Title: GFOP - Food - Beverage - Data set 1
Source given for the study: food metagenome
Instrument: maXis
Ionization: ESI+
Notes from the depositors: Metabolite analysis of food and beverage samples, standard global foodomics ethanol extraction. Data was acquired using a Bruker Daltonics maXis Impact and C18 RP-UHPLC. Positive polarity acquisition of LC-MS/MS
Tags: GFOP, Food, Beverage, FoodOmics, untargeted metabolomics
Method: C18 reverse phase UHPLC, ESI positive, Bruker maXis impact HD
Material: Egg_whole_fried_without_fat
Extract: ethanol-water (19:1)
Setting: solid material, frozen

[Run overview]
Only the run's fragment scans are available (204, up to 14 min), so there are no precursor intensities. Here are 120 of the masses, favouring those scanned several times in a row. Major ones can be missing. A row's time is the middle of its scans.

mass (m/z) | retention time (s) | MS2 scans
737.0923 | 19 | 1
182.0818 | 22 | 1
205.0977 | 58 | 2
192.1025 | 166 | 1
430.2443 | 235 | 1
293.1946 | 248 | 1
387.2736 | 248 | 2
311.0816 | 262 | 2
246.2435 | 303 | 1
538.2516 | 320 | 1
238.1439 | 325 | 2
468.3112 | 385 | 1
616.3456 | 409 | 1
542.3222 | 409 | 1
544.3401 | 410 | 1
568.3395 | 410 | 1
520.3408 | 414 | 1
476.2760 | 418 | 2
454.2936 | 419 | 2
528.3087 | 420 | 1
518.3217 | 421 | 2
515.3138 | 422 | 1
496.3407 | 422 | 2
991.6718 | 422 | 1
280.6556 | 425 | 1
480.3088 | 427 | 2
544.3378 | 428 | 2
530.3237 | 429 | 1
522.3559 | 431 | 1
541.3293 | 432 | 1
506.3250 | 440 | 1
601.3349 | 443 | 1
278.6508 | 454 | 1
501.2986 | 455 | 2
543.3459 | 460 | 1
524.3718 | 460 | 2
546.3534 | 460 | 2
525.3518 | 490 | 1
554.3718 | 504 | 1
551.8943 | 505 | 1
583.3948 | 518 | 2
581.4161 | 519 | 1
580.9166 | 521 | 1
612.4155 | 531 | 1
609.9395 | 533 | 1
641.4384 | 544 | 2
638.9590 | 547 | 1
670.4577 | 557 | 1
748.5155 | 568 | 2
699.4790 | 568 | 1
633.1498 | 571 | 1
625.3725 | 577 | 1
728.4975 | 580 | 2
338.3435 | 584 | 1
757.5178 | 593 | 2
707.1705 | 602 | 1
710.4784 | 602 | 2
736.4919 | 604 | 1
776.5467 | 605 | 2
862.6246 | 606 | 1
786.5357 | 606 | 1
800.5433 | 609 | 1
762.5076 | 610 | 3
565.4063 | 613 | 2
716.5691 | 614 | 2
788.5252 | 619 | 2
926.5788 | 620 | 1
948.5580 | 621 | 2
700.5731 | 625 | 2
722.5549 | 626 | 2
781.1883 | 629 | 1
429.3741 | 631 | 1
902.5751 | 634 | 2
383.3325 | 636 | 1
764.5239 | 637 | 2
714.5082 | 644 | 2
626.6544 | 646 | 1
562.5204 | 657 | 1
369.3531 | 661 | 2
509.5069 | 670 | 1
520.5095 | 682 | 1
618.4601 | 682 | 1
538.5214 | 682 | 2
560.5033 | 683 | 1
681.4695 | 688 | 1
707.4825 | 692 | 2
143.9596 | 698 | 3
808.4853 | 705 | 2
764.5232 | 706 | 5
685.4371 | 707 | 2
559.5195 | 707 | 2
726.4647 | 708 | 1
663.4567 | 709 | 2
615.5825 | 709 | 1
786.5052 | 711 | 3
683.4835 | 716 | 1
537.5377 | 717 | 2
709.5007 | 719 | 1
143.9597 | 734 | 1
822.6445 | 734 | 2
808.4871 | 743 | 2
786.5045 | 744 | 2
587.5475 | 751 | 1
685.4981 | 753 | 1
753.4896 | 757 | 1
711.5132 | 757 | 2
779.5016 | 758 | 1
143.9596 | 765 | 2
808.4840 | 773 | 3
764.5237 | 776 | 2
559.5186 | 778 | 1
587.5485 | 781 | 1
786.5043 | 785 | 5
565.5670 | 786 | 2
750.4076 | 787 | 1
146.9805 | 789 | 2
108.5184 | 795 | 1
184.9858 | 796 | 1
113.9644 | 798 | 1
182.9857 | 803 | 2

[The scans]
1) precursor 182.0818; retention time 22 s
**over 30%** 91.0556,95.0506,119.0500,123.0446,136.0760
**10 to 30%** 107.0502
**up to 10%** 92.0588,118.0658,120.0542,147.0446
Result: [M+H]+, C9H11NO3, NC(Cc1ccc(O)cc1)C(=O)O, Tyrosine [level 2]. Compound class: Organic acids and derivatives > Carboxylic acids and derivatives.
Peak assignments: 147.0446 C9H7O2+ loss of H2O + NH3; 136.0760 C8H10NO+ tyrosine immonium; 123.0446 C7H7O2+ loss of C2H5NO; 119.0500 C8H7O+ loss of CH5NO2; 118.0658 C8H8N+ loss of CH2O2 + H2O; 107.0502 C7H7O+ hydroxybenzyl; 95.0506 C6H7O+ (piece *c1ccc(O)cc1); 91.0556 C7H7+ benzyl/tropylium

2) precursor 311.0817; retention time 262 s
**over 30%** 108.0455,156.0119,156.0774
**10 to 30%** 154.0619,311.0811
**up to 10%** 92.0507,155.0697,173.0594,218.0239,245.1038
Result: [M+H]+ of C12H14N4O4S, probably Sulfadimethoxine, COc1cc(NS(=O)(=O)c2ccc(N)cc2)nc(OC)n1. Likely class: Benzene and substituted derivatives.
Structure candidates for C12H14N4O4S [M+H]+, most likely first: 79% Sulfadimethoxine, COc1cc(NS(=O)(=O)c2ccc(N)cc2)nc(OC)n1; 9% sulphamoprine, COc1cc(OC)nc(NS(=O)(=O)c2ccc(N)cc2)n1; 5% Sulfadoxine, COc1ncnc(NS(=O)(=O)c2ccc(N)cc2)c1OC; 7% something else
Peak assignments: 311.0811 C12H15N4O4S+ (precursor); 245.1038 C12H13N4O2+ loss of H2O2S; 218.0239 C6H8N3O4S+ (piece *S(=O)(=O)Nc1cc(OC)nc(OC)n1); 156.0774 C6H10N3O2+ (piece *Nc1cc(OC)nc(OC)n1); 156.0119 C6H6NO2S+ (piece *S(=O)(=O)c1ccc(N)cc1); 154.0619 C6H8N3O2+ (piece *Nc1cc(OC)nc(OC)n1); 108.0455 C6H6NO+; 92.0507 C6H6N+ (piece *c1ccc(N)cc1)

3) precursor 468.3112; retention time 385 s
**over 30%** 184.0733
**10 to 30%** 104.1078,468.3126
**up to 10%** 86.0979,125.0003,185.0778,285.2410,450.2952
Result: [M+H]+ of LPC 14:0, C22H46NO7P (rule-based lipid annotation).
Peak assignments: 468.3126 C22H47NO7P+ (precursor); 184.0733 C5H15NO4P+; 125.0003 C2H6O4P+; 104.1078 C5H14NO+; 86.0979 C5H12N+

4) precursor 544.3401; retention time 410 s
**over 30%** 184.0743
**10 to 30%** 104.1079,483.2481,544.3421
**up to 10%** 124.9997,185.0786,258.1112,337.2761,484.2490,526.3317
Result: Likely the lipid LPC 20:4 (C28H50NO7P, [M+H]+).
Peak assignments: 544.3421 C28H51NO7P+ (precursor); 337.2761 C21H37O3+; 184.0743 C5H15NO4P+; 124.9997 C2H6O4P+; 104.1079 C5H14NO+

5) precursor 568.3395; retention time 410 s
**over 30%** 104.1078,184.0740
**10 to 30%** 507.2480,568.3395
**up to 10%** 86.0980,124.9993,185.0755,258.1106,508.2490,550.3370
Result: Fragments are those of a lysophosphatidylcholine. Mass fits LPC 22:6, C30H50NO7P, as [M+H]+. Double-bond position and branching are not determined.
Peak assignments: 568.3395 C30H51NO7P+ (precursor); 184.0740 C5H15NO4P+; 104.1078 C5H14NO+

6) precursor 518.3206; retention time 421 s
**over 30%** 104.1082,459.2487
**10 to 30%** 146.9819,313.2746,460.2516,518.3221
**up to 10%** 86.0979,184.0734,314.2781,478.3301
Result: [M+Na]+ of C24H50NO7P. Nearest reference: LPC 16:0; the fit is partial.
Peak assignments: 459.2487 C21H41NaO7P+ loss of C3H9N; 313.2746 C19H37O3+; 146.9819 C2H5NaO4P+; 104.1082 C5H14NO+

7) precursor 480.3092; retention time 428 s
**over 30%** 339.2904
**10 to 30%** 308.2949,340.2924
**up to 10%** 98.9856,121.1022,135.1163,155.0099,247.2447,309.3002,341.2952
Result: lysophosphatidylethanolamine; LPE 18:1; C23H46NO7P; [M+H]+.
Peak assignments: 339.2904 C21H39O3+; 308.2949 C20H38NO+

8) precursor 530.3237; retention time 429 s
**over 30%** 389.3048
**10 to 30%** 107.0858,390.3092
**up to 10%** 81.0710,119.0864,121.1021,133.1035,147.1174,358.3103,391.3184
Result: Fragments are those of a lysophosphatidylethanolamine. Mass fits LPE 22:4, C27H48NO7P, as [M+H]+.
Peak assignments: 389.3048 C25H41O3+; 147.1174 C11H15+; 121.1021 C9H13+; 119.0864 C9H11+; 107.0858 C8H11+; 81.0710 C6H9+

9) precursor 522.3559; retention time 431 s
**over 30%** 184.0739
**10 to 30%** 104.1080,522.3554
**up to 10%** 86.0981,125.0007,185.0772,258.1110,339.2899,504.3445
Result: [M+H]+ of LPC 18:1, C26H52NO7P (rule-based lipid annotation).
Peak assignments: 522.3554 C26H53NO7P+ (precursor); 504.3445 C26H51NO6P+ loss of H2O; 339.2899 C21H39O3+; 184.0739 C5H15NO4P+; 125.0007 C2H6O4P+; 104.1080 C5H14NO+

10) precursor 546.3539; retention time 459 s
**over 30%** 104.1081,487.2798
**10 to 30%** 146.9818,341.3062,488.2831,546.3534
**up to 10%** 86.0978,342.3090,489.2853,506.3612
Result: [M+Na]+ of LPC 18:0, C26H54NO7P; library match, given at the level the spectrum supports. The spectrum gives chain length, not branching or attachment site. Belongs to lysophosphatidylcholine.
Peak assignments: 546.3534 C26H54NNaO7P+ (precursor); 487.2798 C23H45NaO7P+ loss of C3H9N; 341.3062 C21H41O3+; 146.9818 C2H5NaO4P+; 104.1081 C5H14NO+; 86.0978 C5H12N+

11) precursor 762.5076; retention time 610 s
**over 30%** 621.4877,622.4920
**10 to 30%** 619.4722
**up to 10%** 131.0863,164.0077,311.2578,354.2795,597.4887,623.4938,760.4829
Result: Fragments are those of a phosphatidylethanolamine. Mass fits PE 38:7, C43H72NO8P, as [M+H]+. Sum composition; the individual chains are not resolved.
Peak assignments: 131.0863 C10H11+

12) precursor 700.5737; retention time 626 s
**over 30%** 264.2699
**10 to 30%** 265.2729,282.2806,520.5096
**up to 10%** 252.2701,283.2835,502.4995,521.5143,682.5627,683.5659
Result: Level 3: HexCer 18:1;O2/16:0 | C40H77NO8 | [M+H]+.
Peak assignments: 682.5627 C40H76NO7+ loss of H2O; 520.5096 C34H66NO2+; 502.4995 C34H64NO+; 282.2806 C18H36NO+; 264.2699 C18H34N+; 252.2701 C17H34N+

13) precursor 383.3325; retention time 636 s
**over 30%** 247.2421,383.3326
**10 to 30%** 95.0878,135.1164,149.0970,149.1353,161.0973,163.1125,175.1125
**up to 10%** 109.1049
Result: [M+H]+ of C27H42O; best candidate, uncertain: CC(C)CCCC(C)C1CCC2C3=CC=C4CC(=O)CCC4(C)C3CCC21C.
Structure candidates for C27H42O [M+H]+, most likely first: 64% CC(C)CCCC(C)C1CCC2C3=CC=C4CC(=O)CCC4(C)C3CCC21C; 10% 3,5-cholestadien-7-one, CC(C)CCCC(C)C1CCC2C3C(=O)C=C4C=CCCC4(C)C3CCC12C; 26% something else
Peak assignments: 383.3326 C27H43O+ (precursor); 247.2421 C18H31+; 175.1125 C12H15O+; 163.1125 C11H15O+; 161.0973 C11H13O+; 149.0970 C10H13O+

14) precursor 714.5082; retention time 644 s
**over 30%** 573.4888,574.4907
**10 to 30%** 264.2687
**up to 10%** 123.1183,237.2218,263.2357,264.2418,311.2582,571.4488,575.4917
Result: Lipid: PE 34:3 (C39H72NO8P, [M+H]+). Sum composition; the individual chains are not resolved.
Peak assignments: 573.4888 C37H65O4+; 571.4488 C33H64O5P+; 264.2687 C18H34N+; 237.2218 C16H29O+; 123.1183 C9H15+

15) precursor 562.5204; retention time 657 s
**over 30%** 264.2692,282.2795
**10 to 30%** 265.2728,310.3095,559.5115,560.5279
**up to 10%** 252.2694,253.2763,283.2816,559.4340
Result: [M+H]+ of Cer 18:1;O2/18:2, C36H67NO3 (rule-based lipid annotation).
Peak assignments: 282.2795 C18H36NO+; 264.2692 C18H34N+; 252.2694 C17H34N+

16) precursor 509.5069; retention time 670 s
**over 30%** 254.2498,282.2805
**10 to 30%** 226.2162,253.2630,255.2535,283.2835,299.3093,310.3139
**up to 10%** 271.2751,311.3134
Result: [M+H]+ of C32H64N2O2; a weak lead is N-[2-(tetradecanoylamino)ethyl]hexadecanamide, CCCCCCCCCCCCCCCC(=O)NCCNC(=O)CCCCCCCCCCCCC or something close to it. Likely class: Fatty Acyls.
Peak assignments: 310.3139 C20H40NO+; 282.2805 C18H36NO+; 271.2751 C16H35N2O+; 254.2498 C16H32NO+

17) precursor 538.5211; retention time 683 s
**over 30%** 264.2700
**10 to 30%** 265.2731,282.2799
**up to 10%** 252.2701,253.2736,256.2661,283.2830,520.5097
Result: [M+H]+ of Cer 18:1;O2/16:0, C34H67NO3 (rule-based lipid annotation).
Peak assignments: 282.2799 C18H36NO+; 264.2700 C18H34N+; 252.2701 C17H34N+

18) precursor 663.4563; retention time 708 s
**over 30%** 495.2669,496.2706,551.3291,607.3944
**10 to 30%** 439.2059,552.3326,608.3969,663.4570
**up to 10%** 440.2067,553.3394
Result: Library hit: Tris(2,4-di-tert-butylphenyl)phosphate; C42H63O4P; [M+H]+; CC(C)(C)c1ccc(OP(=O)(Oc2ccc(C(C)(C)C)cc2C(C)(C)C)Oc2ccc(C(C)(C)C)cc2C(C)(C)C)c(C(C)(C)C)c1. Compound class: Organic acids and derivatives / Organic phosphoric acids and derivatives.
Peak assignments: 663.4570 C42H64O4P+ (precursor); 607.3944 C38H56O4P+ loss of C4H8; 551.3291 C34H48O4P+; 495.2669 C30H40O4P+; 439.2059 C26H32O4P+

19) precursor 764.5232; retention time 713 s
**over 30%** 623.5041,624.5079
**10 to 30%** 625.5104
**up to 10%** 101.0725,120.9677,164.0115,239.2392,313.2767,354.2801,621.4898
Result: Fragments are those of a phosphatidylethanolamine. Mass fits PE 38:6, C43H74NO8P, as [M+H]+.
Peak assignments: 313.2767 C19H37O3+; 239.2392 C16H31O+; 164.0115 C4H7NO4P+

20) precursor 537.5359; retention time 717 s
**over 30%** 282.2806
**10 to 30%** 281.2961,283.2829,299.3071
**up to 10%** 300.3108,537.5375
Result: [M+H]+ of C34H68N2O2; a weak lead is N-[2-(hexadecanoylamino)ethyl]hexadecanamide, CCCCCCCCCCCCCCCC(=O)NCCNC(=O)CCCCCCCCCCCCCCC or something close to it. Likely class: Fatty Acyls.
Peak assignments: 537.5375 C34H69N2O2+ (precursor); 299.3071 C18H39N2O+; 282.2806 C18H36NO+; 281.2961 C18H37N2+

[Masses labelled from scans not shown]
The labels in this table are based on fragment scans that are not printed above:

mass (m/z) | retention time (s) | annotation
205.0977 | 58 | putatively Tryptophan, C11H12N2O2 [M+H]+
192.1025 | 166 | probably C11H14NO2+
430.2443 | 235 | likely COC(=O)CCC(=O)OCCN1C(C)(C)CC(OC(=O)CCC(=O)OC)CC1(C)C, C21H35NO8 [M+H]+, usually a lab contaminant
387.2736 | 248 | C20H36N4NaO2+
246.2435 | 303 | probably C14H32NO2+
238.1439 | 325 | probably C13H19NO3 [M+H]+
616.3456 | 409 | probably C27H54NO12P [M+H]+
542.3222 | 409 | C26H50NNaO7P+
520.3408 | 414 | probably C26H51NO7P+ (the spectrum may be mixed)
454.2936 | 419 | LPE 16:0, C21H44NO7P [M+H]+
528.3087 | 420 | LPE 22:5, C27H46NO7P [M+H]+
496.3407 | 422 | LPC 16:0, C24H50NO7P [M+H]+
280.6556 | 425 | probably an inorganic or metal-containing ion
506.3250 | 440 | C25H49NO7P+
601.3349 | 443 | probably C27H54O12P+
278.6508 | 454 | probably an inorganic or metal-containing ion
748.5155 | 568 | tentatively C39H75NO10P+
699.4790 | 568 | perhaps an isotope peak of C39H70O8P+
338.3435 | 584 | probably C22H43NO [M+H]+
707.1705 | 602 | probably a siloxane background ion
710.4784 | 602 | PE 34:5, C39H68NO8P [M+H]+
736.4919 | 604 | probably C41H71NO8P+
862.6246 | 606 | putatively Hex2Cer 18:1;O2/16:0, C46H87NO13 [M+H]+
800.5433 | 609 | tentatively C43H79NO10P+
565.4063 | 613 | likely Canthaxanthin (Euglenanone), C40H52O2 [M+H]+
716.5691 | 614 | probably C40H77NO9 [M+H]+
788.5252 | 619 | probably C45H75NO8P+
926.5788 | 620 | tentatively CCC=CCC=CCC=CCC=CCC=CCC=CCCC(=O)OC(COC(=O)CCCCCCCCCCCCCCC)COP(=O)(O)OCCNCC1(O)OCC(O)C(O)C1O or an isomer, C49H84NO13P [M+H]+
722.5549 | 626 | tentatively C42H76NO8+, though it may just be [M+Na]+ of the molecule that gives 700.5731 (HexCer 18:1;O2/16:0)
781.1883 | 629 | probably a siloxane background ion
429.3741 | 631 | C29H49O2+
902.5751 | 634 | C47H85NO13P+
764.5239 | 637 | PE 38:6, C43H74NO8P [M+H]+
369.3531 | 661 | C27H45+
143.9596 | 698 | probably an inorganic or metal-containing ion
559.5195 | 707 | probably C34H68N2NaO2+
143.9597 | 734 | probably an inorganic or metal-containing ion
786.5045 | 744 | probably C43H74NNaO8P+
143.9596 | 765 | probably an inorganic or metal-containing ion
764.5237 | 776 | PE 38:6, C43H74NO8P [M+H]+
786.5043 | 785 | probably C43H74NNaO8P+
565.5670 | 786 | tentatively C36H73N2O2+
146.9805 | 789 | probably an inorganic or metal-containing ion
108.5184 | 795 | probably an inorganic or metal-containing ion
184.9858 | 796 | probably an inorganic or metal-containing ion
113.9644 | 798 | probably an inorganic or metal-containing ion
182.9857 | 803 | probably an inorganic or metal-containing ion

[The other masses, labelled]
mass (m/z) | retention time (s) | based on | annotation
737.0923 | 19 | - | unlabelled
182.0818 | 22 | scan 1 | putatively Tyrosine, C9H11NO3 [M+H]+
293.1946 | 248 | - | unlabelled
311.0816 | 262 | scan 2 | likely Sulfadimethoxine, C12H14N4O4S [M+H]+, often an added standard
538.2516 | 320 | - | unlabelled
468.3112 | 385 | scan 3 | LPC 14:0, C22H46NO7P [M+H]+
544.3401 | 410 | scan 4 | likely LPC 20:4, C28H50NO7P [M+H]+
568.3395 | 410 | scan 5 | LPC 22:6, C30H50NO7P [M+H]+
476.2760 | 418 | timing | probably [M+Na]+ of the molecule that gives 454.2936 (LPE 16:0)
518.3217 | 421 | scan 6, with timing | probably [M+Na]+ of the molecule that gives 496.3407 (LPC 16:0)
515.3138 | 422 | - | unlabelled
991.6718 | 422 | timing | probably [2M+H]+ of the molecule that gives 496.3407 (LPC 16:0)
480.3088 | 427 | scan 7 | LPE 18:1, C23H46NO7P [M+H]+
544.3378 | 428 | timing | probably [M+Na]+ of the molecule that gives 522.3559 (LPC 18:1)
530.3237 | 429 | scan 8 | LPE 22:4, C27H48NO7P [M+H]+
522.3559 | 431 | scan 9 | LPC 18:1, C26H52NO7P [M+H]+
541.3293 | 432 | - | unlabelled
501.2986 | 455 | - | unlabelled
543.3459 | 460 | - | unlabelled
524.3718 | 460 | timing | probably [M+H]+ of the molecule that gives 546.3534 (putatively LPC 18:0)
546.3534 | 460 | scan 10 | putatively LPC 18:0, C26H54NO7P [M+Na]+
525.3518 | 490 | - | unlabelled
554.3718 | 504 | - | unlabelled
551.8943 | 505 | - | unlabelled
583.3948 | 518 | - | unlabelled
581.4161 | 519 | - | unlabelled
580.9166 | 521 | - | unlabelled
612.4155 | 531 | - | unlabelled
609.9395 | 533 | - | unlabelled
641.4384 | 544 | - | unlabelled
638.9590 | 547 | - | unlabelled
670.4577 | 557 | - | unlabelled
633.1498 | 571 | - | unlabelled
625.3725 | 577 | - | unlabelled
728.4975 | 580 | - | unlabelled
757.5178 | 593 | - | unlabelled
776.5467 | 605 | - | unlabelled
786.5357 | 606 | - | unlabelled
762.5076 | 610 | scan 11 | PE 38:7, C43H72NO8P [M+H]+
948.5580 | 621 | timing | probably [M+Na]+ of the molecule that gives 926.5788 (C49H84NO13P)
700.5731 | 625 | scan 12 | HexCer 18:1;O2/16:0, C40H77NO8 [M+H]+
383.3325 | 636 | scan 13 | tentatively CC(C)CCCC(C)C1CCC2C3=CC=C4CC(=O)CCC4(C)C3CCC21C, C27H42O [M+H]+
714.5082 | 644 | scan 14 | PE 34:3, C39H72NO8P [M+H]+
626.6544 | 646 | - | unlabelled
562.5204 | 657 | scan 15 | Cer 18:1;O2/18:2, C36H67NO3 [M+H]+
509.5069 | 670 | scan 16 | tentatively N-[2-(tetradecanoylamino)ethyl]hexadecanamide or an isomer, C32H64N2O2 [M+H]+, usually a lab contaminant
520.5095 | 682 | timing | probably [M+H-H2O]+ of the molecule that gives 538.5214 (Cer 18:1;O2/16:0)
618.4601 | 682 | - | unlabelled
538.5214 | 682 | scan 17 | Cer 18:1;O2/16:0, C34H67NO3 [M+H]+
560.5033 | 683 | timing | probably [M+Na]+ of the molecule that gives 538.5214 (Cer 18:1;O2/16:0)
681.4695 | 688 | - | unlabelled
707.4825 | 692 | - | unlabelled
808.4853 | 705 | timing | probably [M+2Na-H]+ of the molecule that gives 764.5232 (PE 38:6)
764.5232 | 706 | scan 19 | PE 38:6, C43H74NO8P [M+H]+
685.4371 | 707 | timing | probably [M+Na]+ of the molecule that gives 663.4567 (putatively Tris(2,4-di-tert-butylphenyl)phosphate), usually a lab contaminant
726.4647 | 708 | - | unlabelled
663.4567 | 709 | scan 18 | putatively Tris(2,4-di-tert-butylphenyl)phosphate, C42H63O4P [M+H]+, usually a lab contaminant
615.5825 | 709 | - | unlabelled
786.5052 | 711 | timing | probably [M+Na]+ of the molecule that gives 764.5232 (PE 38:6)
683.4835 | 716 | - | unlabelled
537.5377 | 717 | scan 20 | tentatively N-[2-(hexadecanoylamino)ethyl]hexadecanamide or an isomer, C34H68N2O2 [M+H]+, usually a lab contaminant
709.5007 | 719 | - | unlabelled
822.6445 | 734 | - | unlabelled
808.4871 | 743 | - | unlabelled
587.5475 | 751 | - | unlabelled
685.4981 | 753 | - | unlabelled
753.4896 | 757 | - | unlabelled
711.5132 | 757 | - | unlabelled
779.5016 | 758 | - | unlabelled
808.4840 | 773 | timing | probably [M+2Na-H]+ of the molecule that gives 764.5237 (PE 38:6)
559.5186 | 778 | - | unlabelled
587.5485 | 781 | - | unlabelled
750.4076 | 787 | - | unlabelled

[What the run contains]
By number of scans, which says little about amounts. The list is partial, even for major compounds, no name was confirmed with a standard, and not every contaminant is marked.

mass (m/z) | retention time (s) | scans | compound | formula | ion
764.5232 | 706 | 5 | PE 38:6 | C43H74NO8P | [M+H]+
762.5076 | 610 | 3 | PE 38:7 | C43H72NO8P | [M+H]+
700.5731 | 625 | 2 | HexCer 18:1;O2/16:0 | C40H77NO8 | [M+H]+
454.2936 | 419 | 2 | LPE 16:0 | C21H44NO7P | [M+H]+
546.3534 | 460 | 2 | putatively LPC 18:0 | C26H54NO7P | [M+Na]+
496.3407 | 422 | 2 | LPC 16:0 | C24H50NO7P | [M+H]+
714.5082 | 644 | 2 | PE 34:3 | C39H72NO8P | [M+H]+
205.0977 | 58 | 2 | putatively Tryptophan | C11H12N2O2 | [M+H]+
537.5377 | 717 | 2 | tentatively N-[2-(hexadecanoylamino)ethyl]hexadecanamide or an isomer, usually a lab contaminant | C34H68N2O2 | [M+H]+
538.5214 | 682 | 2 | Cer 18:1;O2/16:0 | C34H67NO3 | [M+H]+
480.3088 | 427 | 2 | LPE 18:1 | C23H46NO7P | [M+H]+
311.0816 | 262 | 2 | likely Sulfadimethoxine, often an added standard | C12H14N4O4S | [M+H]+
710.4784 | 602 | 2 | PE 34:5 | C39H68NO8P | [M+H]+
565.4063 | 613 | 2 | likely Canthaxanthin (Euglenanone) | C40H52O2 | [M+H]+
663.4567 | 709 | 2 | putatively Tris(2,4-di-tert-butylphenyl)phosphate, usually a lab contaminant | C42H63O4P | [M+H]+
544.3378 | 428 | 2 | LPC 18:1 | C26H52NO7P | probably [M+Na]+
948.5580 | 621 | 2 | tentatively CCC=CCC=CCC=CCC=CCC=CCC=CCCC(=O)OC(COC(=O)CCCCCCCCCCCCCCC)COP(=O)(O)OCCNCC1(O)OCC(O)C(O)C1O or an isomer | C49H84NO13P | probably [M+Na]+
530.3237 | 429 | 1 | LPE 22:4 | C27H48NO7P | [M+H]+
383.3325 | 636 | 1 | tentatively CC(C)CCCC(C)C1CCC2C3=CC=C4CC(=O)CCC4(C)C3CCC21C | C27H42O | [M+H]+
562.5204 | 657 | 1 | Cer 18:1;O2/18:2 | C36H67NO3 | [M+H]+
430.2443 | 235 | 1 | likely COC(=O)CCC(=O)OCCN1C(C)(C)CC(OC(=O)CCC(=O)OC)CC1(C)C, usually a lab contaminant | C21H35NO8 | [M+H]+
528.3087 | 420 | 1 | LPE 22:5 | C27H46NO7P | [M+H]+
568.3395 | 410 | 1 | LPC 22:6 | C30H50NO7P | [M+H]+
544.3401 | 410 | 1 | likely LPC 20:4 | C28H50NO7P | [M+H]+
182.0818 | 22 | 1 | putatively Tyrosine | C9H11NO3 | [M+H]+
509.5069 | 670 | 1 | tentatively N-[2-(tetradecanoylamino)ethyl]hexadecanamide or an isomer, usually a lab contaminant | C32H64N2O2 | [M+H]+
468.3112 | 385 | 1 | LPC 14:0 | C22H46NO7P | [M+H]+
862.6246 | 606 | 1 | putatively Hex2Cer 18:1;O2/16:0 | C46H87NO13 | [M+H]+